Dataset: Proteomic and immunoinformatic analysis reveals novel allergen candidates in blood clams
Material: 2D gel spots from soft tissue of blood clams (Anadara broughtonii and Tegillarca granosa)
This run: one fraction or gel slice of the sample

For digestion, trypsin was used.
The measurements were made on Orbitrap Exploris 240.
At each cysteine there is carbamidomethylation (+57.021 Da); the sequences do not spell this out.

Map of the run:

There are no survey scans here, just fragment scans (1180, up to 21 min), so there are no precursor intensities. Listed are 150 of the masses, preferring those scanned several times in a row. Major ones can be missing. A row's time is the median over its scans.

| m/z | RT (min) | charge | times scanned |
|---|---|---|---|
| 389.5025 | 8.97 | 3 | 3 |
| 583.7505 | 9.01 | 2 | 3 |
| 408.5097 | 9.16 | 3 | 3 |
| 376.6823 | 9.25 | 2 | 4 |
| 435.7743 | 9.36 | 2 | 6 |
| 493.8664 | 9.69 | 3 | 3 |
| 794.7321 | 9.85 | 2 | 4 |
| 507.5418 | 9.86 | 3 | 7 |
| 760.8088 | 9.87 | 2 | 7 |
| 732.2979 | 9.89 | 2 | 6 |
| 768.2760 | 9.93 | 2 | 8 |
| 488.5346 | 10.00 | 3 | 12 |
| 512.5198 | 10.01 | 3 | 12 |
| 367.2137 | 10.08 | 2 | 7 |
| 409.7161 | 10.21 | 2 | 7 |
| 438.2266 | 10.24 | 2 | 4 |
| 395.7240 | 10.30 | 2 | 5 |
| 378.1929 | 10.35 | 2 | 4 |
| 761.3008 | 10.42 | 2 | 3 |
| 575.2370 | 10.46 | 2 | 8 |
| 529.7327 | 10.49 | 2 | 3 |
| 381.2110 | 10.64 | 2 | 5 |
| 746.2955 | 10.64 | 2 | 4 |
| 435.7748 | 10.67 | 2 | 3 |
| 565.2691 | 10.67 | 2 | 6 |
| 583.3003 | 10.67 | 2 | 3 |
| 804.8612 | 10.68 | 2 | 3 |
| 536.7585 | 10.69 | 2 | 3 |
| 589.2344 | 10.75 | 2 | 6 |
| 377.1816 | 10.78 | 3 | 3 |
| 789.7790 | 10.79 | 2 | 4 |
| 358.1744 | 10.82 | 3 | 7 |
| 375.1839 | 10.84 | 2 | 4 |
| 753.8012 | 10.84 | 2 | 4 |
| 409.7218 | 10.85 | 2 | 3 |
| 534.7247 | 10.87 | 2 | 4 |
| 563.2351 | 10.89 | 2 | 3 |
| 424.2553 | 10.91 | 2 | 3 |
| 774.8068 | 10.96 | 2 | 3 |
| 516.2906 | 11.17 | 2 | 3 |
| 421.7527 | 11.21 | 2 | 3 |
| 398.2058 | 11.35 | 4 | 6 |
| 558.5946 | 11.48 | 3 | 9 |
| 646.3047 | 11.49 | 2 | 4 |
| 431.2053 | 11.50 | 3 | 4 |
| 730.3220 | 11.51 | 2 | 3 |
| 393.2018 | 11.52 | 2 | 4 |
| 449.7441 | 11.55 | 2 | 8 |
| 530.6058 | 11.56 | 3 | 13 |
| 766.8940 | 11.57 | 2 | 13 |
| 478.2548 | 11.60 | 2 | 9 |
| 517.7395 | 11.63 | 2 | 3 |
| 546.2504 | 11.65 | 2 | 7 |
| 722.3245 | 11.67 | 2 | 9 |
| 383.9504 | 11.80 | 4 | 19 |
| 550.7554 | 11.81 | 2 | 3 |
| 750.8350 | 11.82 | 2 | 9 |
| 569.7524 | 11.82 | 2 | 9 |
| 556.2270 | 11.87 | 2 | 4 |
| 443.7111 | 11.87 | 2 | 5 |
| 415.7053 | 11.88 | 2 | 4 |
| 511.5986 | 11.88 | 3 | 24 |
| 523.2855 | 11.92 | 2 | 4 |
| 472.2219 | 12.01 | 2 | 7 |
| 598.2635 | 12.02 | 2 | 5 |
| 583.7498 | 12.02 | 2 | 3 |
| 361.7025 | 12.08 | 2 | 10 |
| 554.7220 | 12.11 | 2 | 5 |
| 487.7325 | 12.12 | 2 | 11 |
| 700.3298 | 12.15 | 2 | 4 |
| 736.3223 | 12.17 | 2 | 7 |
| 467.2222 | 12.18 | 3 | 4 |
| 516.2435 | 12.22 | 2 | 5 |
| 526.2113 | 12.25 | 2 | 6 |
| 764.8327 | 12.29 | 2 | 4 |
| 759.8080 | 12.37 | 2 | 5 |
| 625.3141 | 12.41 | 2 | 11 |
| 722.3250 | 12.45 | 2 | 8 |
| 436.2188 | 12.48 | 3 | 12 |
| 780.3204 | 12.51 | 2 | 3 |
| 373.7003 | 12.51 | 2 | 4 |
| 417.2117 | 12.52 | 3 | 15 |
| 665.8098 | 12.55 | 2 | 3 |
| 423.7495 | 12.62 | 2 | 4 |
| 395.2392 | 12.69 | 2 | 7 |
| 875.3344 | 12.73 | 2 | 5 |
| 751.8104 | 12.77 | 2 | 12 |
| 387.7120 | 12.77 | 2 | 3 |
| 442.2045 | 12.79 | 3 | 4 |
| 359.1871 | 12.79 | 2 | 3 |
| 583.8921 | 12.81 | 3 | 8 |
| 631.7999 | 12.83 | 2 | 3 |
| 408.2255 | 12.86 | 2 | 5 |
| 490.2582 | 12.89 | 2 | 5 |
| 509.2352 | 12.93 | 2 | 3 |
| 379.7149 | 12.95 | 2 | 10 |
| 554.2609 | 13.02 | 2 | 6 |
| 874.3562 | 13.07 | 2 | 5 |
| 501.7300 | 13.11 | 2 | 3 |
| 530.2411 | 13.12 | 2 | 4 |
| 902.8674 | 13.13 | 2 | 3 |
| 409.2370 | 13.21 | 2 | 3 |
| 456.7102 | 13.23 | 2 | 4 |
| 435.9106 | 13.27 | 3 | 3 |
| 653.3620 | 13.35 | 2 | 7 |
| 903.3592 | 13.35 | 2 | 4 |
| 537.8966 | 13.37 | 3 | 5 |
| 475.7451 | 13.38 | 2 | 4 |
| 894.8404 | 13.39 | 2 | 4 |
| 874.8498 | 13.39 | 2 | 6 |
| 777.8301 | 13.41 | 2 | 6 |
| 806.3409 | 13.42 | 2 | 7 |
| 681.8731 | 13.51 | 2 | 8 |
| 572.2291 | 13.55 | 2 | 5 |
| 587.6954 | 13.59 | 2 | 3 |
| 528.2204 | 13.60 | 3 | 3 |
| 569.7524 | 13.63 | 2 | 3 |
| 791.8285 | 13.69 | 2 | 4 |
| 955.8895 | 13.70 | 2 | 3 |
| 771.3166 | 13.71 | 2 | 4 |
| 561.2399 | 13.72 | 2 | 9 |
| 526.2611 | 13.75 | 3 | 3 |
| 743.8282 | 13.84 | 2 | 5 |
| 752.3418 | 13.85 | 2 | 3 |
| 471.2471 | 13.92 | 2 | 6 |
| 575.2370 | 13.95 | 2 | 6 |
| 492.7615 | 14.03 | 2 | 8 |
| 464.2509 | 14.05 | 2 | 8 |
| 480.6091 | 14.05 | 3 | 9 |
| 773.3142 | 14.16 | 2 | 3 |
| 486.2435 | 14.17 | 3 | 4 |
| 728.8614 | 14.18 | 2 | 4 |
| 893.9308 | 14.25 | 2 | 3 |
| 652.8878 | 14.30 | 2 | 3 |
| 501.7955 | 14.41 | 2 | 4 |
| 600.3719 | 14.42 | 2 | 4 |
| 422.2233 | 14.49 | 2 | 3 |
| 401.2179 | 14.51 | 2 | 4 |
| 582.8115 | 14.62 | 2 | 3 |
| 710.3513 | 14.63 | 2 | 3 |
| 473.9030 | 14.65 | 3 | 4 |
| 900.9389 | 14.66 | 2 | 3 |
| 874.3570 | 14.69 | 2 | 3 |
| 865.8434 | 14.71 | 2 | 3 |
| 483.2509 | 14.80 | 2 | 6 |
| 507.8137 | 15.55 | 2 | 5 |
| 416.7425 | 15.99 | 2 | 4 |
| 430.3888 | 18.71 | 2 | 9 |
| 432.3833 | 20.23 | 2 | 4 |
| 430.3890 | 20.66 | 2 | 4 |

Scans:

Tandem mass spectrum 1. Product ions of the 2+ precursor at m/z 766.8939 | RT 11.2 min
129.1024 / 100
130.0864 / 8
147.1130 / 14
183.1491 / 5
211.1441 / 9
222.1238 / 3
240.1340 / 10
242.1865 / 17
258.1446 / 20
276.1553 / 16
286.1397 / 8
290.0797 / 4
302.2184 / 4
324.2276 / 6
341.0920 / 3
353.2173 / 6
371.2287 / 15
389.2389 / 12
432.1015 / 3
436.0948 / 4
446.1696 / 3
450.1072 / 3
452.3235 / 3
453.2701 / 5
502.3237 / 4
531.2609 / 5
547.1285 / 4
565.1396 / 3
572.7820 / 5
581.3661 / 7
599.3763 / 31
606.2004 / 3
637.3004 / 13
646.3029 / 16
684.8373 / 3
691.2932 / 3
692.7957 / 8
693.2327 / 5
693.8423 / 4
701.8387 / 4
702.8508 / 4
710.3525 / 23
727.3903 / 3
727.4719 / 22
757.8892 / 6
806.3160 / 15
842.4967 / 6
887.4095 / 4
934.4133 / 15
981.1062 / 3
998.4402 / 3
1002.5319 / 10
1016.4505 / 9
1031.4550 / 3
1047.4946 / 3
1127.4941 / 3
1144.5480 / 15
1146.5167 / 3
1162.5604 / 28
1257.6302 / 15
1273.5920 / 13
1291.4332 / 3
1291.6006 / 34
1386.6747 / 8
Proposed sequence: LKECCDKPLLEK [almost certain]
Annotation: 129.10 (y1-H2O), 130.09 (y1-NH3), 147.11 (y1), 183.15 (internal-PL-CO), 211.14 (internal-PL), 242.19 (b2), 258.14 (y2-H2O), 276.16 (y2), 290.08 (internal-EC), 324.23 (internal-PLL), 353.22 (b3-H2O), 371.23 (b3), 389.24 (y3), 436.09 (internal-CCD), 452.32 (internal-KPLL), 453.27 (internal-PLLE), 502.32 (y4), 531.26 (b4), 565.14 (internal-ECCD), 572.78 (b9^2), 581.37 (y5-H2O), 599.38 (y5), 637.30 (y10-H2O^2), 646.30 (y10^2), 684.84 (b11-H2O^2), 691.29 (b5), 693.84 (b11^2), 701.84 (y11-NH3^2), 710.35 (y11^2), 727.47 (y6), 757.89 (prec-H2O^2), 806.32 (b6), 842.50 (y7), 934.41 (b7), 1002.53 (y8), 1144.55 (b9), 1162.56 (y9), 1257.63 (b10), 1273.59 (y10-H2O), 1291.60 (y10), 1386.67 (b11)

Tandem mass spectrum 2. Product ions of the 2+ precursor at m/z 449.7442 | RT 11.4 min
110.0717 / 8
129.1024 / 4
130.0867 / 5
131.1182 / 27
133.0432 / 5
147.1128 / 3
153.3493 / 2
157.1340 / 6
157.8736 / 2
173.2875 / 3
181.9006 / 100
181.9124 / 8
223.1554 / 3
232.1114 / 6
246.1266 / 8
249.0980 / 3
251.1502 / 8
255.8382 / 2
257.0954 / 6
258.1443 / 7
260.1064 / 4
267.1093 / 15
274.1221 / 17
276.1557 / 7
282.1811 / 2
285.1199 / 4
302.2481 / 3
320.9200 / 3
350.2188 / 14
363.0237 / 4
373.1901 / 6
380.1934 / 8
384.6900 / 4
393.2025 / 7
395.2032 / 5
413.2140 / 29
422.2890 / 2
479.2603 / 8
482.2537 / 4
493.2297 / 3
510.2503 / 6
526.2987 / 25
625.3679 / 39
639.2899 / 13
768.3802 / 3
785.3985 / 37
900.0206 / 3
Proposed sequence: LCVLHEK [almost certain]
Annotation: 110.07 (imm(H)), 129.10 (y1-H2O), 130.09 (y1-NH3), 133.04 (imm(C(cam))), 147.11 (y1), 223.16 (internal-LH-CO), 232.11 (internal-CV-CO), 246.13 (a2), 249.10 (internal-HE-H2O), 251.15 (internal-LH), 258.14 (y2-H2O), 260.11 (internal-CV), 267.11 (internal-HE), 274.12 (b2), 276.16 (y2), 350.22 (internal-VLH), 373.19 (b3), 380.19 (internal-LHE), 384.69 (y6-NH3^2), 393.20 (y6^2), 395.20 (y3-H2O), 413.21 (y3), 479.26 (internal-VLHE), 510.25 (internal-CVLH), 526.30 (y4), 625.37 (y5), 785.40 (y6)

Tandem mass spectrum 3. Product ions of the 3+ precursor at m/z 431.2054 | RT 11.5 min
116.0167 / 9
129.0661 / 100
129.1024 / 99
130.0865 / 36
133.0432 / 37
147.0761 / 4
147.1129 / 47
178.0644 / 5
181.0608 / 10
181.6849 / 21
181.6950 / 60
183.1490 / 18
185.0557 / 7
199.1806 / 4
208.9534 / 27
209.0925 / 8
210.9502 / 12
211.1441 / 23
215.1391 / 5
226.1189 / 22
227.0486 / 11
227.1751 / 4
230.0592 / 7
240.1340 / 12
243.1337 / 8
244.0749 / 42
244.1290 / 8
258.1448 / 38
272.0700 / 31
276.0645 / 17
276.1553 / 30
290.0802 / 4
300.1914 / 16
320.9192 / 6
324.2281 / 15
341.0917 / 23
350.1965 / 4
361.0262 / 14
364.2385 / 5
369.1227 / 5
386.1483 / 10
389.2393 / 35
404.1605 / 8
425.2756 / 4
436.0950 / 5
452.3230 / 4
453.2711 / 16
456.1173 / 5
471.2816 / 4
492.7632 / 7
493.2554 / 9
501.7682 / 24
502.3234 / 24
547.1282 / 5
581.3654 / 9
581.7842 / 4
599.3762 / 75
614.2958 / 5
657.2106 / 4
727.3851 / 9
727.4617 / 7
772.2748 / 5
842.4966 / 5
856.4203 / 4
Against scan 1, the neutral mass is about 241.18 Da lighter. Shared peaks include that scan's y1, y2, y3, y4, y5 and y7. Moved by the same mass: that scan's b4 to 290.08 (b2 here).
Proposed sequence: ECCDKPLLEK [almost certain]
Annotation: 129.10 (y1-H2O), 130.09 (y1-NH3), 133.04 (imm(C(cam))), 147.11 (y1), 258.14 (y2-H2O), 272.07 (b2-H2O), 276.16 (y2), 290.08 (b2), 300.19 (y5^2), 324.23 (internal-PLL), 364.24 (y6^2), 389.24 (y3), 404.16 (internal-CDK), 436.10 (internal-CCD), 452.32 (internal-KPLL), 453.27 (internal-PLLE), 492.76 (y8-H2O^2), 493.26 (y8-NH3^2), 501.77 (y8^2), 502.32 (y4), 547.13 (b4-H2O), 581.37 (y5-H2O), 581.78 (y9^2), 599.38 (y5), 772.27 (b6-H2O), 842.50 (y7)

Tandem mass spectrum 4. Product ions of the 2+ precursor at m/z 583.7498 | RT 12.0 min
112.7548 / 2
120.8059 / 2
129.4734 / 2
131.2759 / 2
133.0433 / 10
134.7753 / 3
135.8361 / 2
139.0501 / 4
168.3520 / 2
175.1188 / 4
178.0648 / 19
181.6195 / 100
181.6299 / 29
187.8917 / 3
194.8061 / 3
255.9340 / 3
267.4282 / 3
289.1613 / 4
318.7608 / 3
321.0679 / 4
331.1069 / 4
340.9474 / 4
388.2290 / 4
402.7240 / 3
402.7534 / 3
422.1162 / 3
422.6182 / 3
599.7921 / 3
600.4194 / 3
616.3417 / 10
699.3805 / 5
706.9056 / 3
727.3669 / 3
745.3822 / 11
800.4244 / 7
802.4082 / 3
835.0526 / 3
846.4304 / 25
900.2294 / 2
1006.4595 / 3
Proposed sequence: CCTKPESER [highly likely]
Annotation: 133.04 (a1), 175.12 (y1), 321.07 (b2), 422.12 (b3), 727.37 (y6-H2O), 745.38 (y6), 846.43 (y7), 1006.46 (y8)

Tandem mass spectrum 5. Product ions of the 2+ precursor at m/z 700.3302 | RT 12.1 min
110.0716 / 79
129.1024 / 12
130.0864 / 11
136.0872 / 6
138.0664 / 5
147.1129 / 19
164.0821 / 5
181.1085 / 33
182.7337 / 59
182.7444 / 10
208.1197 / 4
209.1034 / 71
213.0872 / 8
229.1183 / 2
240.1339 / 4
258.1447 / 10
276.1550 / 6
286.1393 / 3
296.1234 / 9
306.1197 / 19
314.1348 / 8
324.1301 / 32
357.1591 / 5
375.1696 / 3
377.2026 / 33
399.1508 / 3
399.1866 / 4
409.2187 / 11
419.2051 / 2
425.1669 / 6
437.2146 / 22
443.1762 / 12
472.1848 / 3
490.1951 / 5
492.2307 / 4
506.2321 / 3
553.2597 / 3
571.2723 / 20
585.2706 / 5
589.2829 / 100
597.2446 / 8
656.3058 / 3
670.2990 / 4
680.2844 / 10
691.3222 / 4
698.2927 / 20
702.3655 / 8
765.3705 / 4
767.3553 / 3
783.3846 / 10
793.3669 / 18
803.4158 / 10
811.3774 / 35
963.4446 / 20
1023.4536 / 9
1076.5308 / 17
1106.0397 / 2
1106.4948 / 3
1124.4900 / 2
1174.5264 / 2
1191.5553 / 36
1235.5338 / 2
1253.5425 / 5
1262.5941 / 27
Proposed sequence: HADICTLPDTEK [almost certain]
Annotation: 110.07 (imm(H)), 129.10 (y1-H2O), 130.09 (y1-NH3), 147.11 (y1), 181.11 (a2), 209.10 (b2), 213.09 (internal-PD), 229.12 (internal-DI), 258.14 (y2-H2O), 276.16 (y2), 296.12 (internal-PDT-H2O), 306.12 (b3-H2O), 314.13 (internal-PDT), 324.13 (b3), 357.16 (internal-ICT-H2O), 375.17 (internal-ICT), 377.20 (y3), 409.22 (a4), 419.21 (b4-H2O), 437.21 (b4), 443.18 (internal-PDTE), 490.20 (internal-DICT), 492.23 (y4), 571.27 (y5-H2O), 589.28 (y5), 597.24 (b5), 670.30 (a6), 680.28 (b6-H2O), 691.32 (prec-H2O^2), 698.29 (b6), 702.37 (y6), 783.38 (a7), 793.37 (b7-H2O), 803.42 (y7), 811.38 (b7), 963.44 (y8), 1023.45 (b9), 1076.53 (y9), 1106.49 (b10-H2O), 1174.53 (y10-NH3), 1191.56 (y10), 1235.53 (b11-H2O), 1253.54 (b11), 1262.59 (y11)

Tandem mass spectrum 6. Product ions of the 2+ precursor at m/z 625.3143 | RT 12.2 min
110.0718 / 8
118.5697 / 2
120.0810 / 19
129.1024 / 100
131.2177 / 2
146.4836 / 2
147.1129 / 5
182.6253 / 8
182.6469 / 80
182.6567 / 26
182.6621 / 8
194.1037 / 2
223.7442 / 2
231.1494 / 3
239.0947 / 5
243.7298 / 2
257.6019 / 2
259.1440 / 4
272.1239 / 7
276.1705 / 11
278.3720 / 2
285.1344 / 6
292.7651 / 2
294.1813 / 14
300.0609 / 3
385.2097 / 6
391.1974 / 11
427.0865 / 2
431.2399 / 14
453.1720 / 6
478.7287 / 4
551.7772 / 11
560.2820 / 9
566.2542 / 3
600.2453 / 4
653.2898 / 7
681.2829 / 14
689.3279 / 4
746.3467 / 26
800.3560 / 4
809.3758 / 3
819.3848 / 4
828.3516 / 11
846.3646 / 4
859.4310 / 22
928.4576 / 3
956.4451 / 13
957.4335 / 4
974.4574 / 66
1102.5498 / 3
Proposed sequence: FKDLGEEHFK [almost certain]
Annotation: 110.07 (imm(H)), 120.08 (imm(F)), 129.10 (y1-H2O), 147.11 (y1), 259.14 (b2-NH3), 276.17 (b2), 285.13 (internal-HF), 294.18 (y2), 391.20 (b3), 431.24 (y3), 453.17 (internal-GEEH), 478.73 (b8^2), 551.78 (y9^2), 560.28 (y4), 689.33 (y5), 746.35 (y6), 819.38 (b7), 859.43 (y7), 928.46 (a8), 956.45 (b8), 957.43 (y8-NH3), 974.46 (y8), 1102.55 (y9)

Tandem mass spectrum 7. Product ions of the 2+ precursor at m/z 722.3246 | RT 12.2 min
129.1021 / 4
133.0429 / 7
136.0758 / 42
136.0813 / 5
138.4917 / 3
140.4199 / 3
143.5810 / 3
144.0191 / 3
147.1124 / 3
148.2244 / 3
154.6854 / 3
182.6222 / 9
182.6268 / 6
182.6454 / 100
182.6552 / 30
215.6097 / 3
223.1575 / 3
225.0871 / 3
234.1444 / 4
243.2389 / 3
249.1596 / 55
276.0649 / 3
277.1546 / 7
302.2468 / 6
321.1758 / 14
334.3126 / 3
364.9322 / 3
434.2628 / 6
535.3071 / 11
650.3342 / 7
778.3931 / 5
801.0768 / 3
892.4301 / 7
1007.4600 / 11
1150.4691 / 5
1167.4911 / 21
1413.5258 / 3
Proposed sequence: YICDNQDTISSK [almost certain]
Annotation: 129.10 (y1-H2O), 133.04 (imm(C(cam))), 136.08 (imm(Y)), 147.11 (y1), 234.14 (y2), 249.16 (a2), 276.06 (internal-CD), 277.15 (b2), 321.18 (y3), 434.26 (y4), 535.31 (y5), 650.33 (y6), 778.39 (y7), 892.43 (y8), 1007.46 (y9), 1150.47 (y10-NH3), 1167.49 (y10)

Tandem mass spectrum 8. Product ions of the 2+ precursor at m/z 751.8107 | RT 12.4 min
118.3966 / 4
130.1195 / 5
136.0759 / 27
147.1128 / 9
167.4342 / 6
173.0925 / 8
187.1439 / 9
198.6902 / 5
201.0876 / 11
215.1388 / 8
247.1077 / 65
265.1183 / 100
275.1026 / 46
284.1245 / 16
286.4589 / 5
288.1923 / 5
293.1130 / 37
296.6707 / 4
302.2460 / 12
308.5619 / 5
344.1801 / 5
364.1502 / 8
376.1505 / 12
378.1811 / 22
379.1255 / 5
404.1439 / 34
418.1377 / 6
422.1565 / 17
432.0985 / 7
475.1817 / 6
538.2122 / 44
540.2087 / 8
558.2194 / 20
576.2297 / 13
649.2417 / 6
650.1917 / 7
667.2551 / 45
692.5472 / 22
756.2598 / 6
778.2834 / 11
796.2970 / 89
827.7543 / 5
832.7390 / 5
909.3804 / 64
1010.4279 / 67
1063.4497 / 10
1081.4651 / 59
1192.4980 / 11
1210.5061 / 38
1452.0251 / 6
Proposed sequence: EYEATLEECCAK [almost certain]
Annotation: 136.08 (imm(Y)), 147.11 (y1), 173.09 (internal-AT), 187.14 (internal-TL-CO), 201.09 (internal-EA), 215.14 (internal-TL), 265.12 (a2), 275.10 (b2-H2O), 293.11 (b2), 344.18 (internal-TLE), 364.15 (internal-YEA), 378.18 (y3), 404.14 (b3-H2O), 422.16 (b3), 475.18 (b4-H2O), 538.21 (y4), 576.23 (b5-H2O), 649.24 (y5-H2O), 667.26 (y5), 778.28 (y6-H2O), 796.30 (y6), 909.38 (y7), 1010.43 (y8), 1063.45 (y9-H2O), 1081.47 (y9), 1192.50 (y10-H2O), 1210.51 (y10)

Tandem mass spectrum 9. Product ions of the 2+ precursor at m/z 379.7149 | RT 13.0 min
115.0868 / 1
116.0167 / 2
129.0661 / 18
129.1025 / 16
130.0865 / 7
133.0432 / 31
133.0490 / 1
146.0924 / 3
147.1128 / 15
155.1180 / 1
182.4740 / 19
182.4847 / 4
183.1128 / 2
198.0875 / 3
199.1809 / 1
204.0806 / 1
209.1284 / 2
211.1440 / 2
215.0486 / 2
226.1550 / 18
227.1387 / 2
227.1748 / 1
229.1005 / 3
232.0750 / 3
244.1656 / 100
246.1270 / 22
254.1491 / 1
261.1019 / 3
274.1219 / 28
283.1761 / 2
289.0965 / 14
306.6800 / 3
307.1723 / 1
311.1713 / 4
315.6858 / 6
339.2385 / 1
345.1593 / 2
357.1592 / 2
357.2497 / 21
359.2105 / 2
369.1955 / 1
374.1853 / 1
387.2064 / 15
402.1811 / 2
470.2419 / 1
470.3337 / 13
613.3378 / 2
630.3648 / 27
Proposed sequence: GACLLPK [highly likely]
Annotation: 129.07 (b2), 129.10 (y1-H2O), 130.09 (y1-NH3), 133.04 (imm(C(cam))), 147.11 (y1), 199.18 (internal-LL-CO), 204.08 (internal-AC-CO), 211.14 (internal-LP), 226.16 (y2-H2O), 227.14 (y2-NH3), 227.17 (internal-LL), 232.08 (internal-AC), 244.17 (y2), 246.13 (internal-CL-CO), 261.10 (a3), 274.12 (internal-CL), 289.10 (b3), 307.17 (y5-NH3^2), 315.69 (y5^2), 339.24 (y3-H2O), 345.16 (internal-ACL), 357.25 (y3), 374.19 (a4), 387.21 (internal-CLL), 402.18 (b4), 470.33 (y4), 613.34 (y5-NH3), 630.36 (y5)

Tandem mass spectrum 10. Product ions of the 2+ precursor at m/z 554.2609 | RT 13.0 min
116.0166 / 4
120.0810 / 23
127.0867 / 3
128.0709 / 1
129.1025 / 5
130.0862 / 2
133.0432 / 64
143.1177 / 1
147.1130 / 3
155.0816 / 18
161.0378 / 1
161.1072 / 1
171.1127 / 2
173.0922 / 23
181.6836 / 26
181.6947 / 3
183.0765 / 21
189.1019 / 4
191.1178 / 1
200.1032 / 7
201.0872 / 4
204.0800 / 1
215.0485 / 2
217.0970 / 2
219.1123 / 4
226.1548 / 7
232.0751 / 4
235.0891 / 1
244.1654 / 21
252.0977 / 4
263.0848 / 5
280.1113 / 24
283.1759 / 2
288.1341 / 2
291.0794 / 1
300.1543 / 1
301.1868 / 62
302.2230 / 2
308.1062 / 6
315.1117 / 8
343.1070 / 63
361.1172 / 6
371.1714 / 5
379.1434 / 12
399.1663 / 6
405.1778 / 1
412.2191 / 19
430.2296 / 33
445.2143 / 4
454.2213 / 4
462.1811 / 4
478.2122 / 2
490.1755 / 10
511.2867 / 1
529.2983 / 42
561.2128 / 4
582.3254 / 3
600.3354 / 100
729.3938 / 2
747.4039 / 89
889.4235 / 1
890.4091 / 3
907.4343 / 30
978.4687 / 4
Proposed sequence: EACFAVEGPK [almost certain]
Annotation: 120.08 (imm(F)), 127.09 (internal-GP-CO), 129.10 (y1-H2O), 130.09 (y1-NH3), 133.04 (imm(C(cam))), 143.12 (internal-AV-CO), 147.11 (y1), 155.08 (internal-GP), 171.11 (internal-AV), 173.09 (a2), 183.08 (b2-H2O), 191.12 (internal-FA-CO), 201.09 (b2), 204.08 (internal-AC-CO), 219.11 (internal-FA), 226.15 (y2-H2O), 232.08 (internal-AC), 244.17 (y2), 280.11 (internal-CF-CO), 283.18 (y3-H2O), 300.15 (internal-AVE), 301.19 (y3), 308.11 (internal-CF), 343.11 (b3-H2O), 361.12 (b3), 379.14 (internal-ACF), 412.22 (y4-H2O), 430.23 (y4), 445.21 (y8-H2O^2), 454.22 (y8^2), 478.21 (internal-CFAV), 490.18 (b4-H2O), 511.29 (y5-H2O), 529.30 (y5), 561.21 (b5-H2O), 582.33 (y6-H2O), 600.34 (y6), 729.39 (y7-H2O), 747.40 (y7), 889.42 (y8-H2O), 890.41 (y8-NH3), 907.43 (y8), 978.47 (y9)

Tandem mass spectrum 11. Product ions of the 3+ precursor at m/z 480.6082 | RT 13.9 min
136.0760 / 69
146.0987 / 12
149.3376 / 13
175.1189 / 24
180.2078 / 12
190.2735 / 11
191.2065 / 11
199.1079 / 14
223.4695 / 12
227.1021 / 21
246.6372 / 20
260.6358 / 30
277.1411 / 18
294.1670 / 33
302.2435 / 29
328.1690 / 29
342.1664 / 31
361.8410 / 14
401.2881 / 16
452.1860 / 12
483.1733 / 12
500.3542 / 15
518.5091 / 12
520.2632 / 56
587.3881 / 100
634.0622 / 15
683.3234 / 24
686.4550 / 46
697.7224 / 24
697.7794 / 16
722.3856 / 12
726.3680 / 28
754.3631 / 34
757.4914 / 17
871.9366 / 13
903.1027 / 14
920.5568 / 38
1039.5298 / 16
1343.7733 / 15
Proposed sequence: RHPEYAVSVLLR [almost certain]
Annotation: 136.08 (imm(Y)), 175.12 (y1), 199.11 (internal-PE-CO), 227.10 (internal-PE), 260.64 (b4^2), 277.14 (b2-NH3), 294.17 (b2), 342.17 (b5^2), 401.29 (y3), 500.35 (y4), 520.26 (b4), 587.39 (y5), 683.32 (b5), 686.46 (y6), 726.37 (a6), 754.36 (b6), 757.49 (y7), 920.56 (y8), 1039.53 (b9)

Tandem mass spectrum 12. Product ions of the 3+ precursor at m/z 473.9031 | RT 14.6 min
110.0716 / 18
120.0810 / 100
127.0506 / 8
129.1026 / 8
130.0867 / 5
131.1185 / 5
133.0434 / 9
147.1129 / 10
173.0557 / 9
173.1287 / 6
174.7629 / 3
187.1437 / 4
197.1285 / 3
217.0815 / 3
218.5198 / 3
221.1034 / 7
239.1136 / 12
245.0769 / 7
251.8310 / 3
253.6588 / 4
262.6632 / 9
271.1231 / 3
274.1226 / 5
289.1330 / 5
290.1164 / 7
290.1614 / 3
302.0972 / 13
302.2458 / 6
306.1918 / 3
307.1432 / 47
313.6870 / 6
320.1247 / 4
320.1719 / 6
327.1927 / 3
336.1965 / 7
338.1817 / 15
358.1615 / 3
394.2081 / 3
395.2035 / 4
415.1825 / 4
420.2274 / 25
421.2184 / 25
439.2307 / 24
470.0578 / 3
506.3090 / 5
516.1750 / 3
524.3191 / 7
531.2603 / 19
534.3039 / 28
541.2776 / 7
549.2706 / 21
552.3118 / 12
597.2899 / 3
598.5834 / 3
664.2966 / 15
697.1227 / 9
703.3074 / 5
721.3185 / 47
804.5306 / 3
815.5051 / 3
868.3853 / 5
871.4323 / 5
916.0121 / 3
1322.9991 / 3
Proposed sequence: SLHTLFGDELCK [almost certain]
Annotation: 110.07 (imm(H)), 120.08 (imm(F)), 129.10 (y1-H2O), 130.09 (y1-NH3), 133.04 (imm(C(cam))), 147.11 (y1), 173.06 (internal-GD), 173.13 (a2), 217.08 (internal-DE-CO), 221.10 (internal-HT-H2O), 239.11 (internal-HT), 245.08 (internal-DE), 274.12 (internal-LC), 289.13 (y2-H2O), 290.12 (y2-NH3), 302.10 (internal-GDE), 307.14 (y2), 320.12 (internal-FGD), 320.17 (b3-H2O), 338.18 (b3), 358.16 (internal-DEL), 415.18 (internal-GDEL), 420.23 (y3), 421.22 (b4-H2O), 439.23 (b4), 524.32 (a5), 531.26 (y4-H2O), 534.30 (b5-H2O), 549.27 (y4), 552.31 (b5), 664.30 (y5), 703.31 (y6-H2O), 721.32 (y6), 868.39 (y7), 871.43 (b8)

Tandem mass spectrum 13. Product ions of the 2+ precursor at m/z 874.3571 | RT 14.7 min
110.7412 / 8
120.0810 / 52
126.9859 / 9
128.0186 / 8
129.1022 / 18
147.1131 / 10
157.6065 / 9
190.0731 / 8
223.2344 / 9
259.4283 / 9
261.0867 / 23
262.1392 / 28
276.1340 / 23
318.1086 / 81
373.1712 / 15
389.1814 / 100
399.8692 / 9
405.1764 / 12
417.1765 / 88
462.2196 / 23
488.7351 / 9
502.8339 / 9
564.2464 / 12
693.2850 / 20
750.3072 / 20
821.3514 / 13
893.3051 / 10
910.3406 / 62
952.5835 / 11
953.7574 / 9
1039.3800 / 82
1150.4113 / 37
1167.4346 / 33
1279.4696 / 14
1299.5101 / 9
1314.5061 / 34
Proposed sequence: YNGVFQECCQAEDK [almost certain]
Annotation: 120.08 (imm(F)), 129.10 (y1-H2O), 147.11 (y1), 261.09 (b2-NH3), 262.14 (y2), 276.13 (internal-FQ), 318.11 (b3-NH3), 373.17 (y3-H2O), 405.18 (internal-FQE), 417.18 (b4-NH3), 462.22 (y4), 564.25 (b5-NH3), 750.31 (y6), 821.35 (b7-NH3), 893.31 (y7-NH3), 910.34 (y7), 1039.38 (y8), 1150.41 (y9-NH3), 1167.43 (y9), 1314.51 (y10)

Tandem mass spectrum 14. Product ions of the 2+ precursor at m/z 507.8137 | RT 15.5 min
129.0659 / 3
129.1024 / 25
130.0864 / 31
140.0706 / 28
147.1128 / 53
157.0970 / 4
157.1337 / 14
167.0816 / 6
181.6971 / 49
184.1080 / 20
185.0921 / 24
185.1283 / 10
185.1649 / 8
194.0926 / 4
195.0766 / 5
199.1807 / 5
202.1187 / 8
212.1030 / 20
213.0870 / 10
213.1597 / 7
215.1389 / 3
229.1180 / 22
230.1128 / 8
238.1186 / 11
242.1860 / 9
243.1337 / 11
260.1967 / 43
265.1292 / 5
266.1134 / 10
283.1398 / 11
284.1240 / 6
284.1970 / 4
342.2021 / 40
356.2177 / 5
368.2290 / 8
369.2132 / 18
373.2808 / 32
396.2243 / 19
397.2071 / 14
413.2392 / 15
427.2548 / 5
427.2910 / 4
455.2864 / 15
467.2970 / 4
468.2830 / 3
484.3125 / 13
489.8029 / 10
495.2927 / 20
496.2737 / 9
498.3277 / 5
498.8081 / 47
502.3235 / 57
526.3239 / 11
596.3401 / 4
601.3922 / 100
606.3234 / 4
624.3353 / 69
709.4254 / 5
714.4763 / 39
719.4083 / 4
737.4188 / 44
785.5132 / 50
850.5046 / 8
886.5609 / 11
Proposed sequence: QTALVELLK [almost certain]
Annotation: 129.10 (y1-H2O), 130.09 (y1-NH3), 147.11 (y1), 157.13 (internal-AL-CO), 185.13 (internal-AL), 185.16 (internal-LV-CO), 202.12 (a2), 212.10 (b2-H2O), 213.09 (b2-NH3), 213.16 (internal-LV), 215.14 (internal-EL-CO), 229.12 (internal-VE), 230.11 (b2), 242.19 (y2-H2O), 243.13 (internal-EL), 260.20 (y2), 283.14 (b3-H2O), 284.12 (b3-NH3), 284.20 (internal-ALV), 342.20 (internal-LVE), 356.22 (internal-ELL), 373.28 (y3), 396.22 (b4-H2O), 397.21 (b4-NH3), 413.24 (internal-ALVE), 455.29 (internal-LVEL), 484.31 (y4-H2O), 495.29 (b5-H2O), 496.27 (b5-NH3), 498.81 (prec-H2O^2), 502.32 (y4), 601.39 (y5), 624.34 (b6-H2O), 714.48 (y6), 737.42 (b7-H2O), 785.51 (y7), 850.50 (b8-H2O), 886.56 (y8)

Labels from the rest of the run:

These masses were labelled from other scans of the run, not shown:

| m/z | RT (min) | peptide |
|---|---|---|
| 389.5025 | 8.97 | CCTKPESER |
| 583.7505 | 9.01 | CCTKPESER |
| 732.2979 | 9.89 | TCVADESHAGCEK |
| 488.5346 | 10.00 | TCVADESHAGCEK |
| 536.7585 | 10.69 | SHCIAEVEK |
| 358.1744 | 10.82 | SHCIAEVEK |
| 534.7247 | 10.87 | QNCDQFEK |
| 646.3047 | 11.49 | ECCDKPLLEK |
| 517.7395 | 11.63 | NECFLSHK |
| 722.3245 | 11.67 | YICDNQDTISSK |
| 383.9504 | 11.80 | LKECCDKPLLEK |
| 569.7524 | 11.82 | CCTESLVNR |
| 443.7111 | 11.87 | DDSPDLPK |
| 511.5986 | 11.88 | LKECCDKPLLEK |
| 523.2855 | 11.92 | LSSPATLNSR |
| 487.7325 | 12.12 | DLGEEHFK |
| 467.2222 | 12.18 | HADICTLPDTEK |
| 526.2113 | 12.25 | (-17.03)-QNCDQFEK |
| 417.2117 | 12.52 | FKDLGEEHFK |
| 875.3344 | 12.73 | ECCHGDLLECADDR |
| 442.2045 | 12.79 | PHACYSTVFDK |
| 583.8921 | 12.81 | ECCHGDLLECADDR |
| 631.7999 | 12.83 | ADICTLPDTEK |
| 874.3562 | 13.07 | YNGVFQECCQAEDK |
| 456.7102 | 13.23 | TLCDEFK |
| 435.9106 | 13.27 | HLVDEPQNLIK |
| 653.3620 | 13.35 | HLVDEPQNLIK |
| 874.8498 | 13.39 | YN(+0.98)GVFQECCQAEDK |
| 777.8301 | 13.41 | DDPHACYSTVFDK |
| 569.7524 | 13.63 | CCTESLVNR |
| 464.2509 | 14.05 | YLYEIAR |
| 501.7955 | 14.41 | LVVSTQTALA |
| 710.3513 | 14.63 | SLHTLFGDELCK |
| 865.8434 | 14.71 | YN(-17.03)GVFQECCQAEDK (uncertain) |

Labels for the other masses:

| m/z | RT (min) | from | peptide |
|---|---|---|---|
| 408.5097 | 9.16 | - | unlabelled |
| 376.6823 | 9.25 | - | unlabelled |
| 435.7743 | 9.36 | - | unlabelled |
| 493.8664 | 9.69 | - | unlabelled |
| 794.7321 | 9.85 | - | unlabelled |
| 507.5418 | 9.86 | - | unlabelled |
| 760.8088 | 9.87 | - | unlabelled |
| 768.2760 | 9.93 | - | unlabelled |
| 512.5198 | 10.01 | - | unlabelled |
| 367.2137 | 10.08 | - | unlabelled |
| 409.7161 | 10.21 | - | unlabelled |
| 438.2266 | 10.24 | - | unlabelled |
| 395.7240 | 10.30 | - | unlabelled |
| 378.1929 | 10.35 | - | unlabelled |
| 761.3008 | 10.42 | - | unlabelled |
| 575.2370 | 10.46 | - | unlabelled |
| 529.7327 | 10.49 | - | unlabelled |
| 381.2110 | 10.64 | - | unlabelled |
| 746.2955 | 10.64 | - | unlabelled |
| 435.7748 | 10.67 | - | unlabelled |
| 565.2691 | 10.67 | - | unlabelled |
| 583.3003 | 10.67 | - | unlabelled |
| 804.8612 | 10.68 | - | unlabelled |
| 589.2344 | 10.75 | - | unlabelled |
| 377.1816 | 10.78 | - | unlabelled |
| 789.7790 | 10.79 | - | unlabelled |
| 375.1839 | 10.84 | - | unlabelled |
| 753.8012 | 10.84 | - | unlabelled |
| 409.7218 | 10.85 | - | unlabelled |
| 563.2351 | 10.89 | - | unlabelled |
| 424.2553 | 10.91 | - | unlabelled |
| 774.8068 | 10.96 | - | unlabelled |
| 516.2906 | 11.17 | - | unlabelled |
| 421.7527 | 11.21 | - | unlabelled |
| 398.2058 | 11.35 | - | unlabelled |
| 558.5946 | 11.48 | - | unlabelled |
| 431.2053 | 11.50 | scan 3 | ECCDKPLLEK |
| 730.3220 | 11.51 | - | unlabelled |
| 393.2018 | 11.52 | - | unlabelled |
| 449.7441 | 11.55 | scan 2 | LCVLHEK |
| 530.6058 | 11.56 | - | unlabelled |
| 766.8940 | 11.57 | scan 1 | LKECCDKPLLEK |
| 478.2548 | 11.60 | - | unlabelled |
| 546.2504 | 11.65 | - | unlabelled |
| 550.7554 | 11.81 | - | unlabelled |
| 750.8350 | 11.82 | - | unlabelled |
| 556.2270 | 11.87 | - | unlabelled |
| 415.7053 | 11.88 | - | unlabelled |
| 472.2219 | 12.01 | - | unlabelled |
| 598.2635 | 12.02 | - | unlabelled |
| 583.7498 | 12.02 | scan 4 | CCTKPESER |
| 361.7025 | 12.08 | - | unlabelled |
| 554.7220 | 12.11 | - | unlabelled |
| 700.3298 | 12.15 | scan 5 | HADICTLPDTEK |
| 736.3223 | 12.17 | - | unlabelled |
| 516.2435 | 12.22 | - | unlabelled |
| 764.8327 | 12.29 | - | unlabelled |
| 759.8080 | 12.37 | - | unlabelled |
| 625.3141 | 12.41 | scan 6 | FKDLGEEHFK |
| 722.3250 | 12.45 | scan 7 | YICDNQDTISSK |
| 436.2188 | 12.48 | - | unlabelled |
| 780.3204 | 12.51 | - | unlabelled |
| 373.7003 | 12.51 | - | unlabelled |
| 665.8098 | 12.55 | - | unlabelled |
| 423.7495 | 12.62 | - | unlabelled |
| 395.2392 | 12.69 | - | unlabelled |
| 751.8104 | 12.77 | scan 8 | EYEATLEECCAK |
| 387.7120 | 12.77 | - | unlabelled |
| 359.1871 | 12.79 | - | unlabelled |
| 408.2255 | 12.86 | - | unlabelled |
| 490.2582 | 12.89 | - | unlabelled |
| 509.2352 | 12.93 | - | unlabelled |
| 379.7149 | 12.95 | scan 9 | GACLLPK |
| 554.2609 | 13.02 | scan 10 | EACFAVEGPK |
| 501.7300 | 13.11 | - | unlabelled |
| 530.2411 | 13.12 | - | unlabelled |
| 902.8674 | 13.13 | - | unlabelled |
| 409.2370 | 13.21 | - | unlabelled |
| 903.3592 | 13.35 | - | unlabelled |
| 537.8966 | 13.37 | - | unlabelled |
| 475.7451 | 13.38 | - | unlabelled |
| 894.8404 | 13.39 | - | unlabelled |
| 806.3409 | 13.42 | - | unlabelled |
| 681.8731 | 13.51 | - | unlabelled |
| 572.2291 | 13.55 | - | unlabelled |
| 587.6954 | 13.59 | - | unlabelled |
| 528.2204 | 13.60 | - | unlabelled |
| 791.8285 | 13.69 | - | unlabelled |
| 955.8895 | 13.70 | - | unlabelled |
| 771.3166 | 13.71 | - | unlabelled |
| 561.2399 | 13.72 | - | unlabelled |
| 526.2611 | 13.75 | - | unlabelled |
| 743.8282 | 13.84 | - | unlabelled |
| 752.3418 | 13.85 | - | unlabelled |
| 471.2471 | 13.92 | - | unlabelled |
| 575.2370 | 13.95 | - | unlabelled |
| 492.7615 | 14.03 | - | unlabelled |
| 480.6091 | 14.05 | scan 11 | RHPEYAVSVLLR |
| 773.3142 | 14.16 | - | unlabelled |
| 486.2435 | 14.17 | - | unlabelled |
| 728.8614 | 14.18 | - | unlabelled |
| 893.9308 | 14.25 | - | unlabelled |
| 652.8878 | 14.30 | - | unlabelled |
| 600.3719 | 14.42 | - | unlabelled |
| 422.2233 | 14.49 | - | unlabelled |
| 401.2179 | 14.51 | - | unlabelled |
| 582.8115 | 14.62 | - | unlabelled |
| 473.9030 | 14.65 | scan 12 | SLHTLFGDELCK |
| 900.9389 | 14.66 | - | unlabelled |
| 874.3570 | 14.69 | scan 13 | YNGVFQECCQAEDK |
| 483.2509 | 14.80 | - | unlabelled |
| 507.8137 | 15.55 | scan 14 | QTALVELLK |
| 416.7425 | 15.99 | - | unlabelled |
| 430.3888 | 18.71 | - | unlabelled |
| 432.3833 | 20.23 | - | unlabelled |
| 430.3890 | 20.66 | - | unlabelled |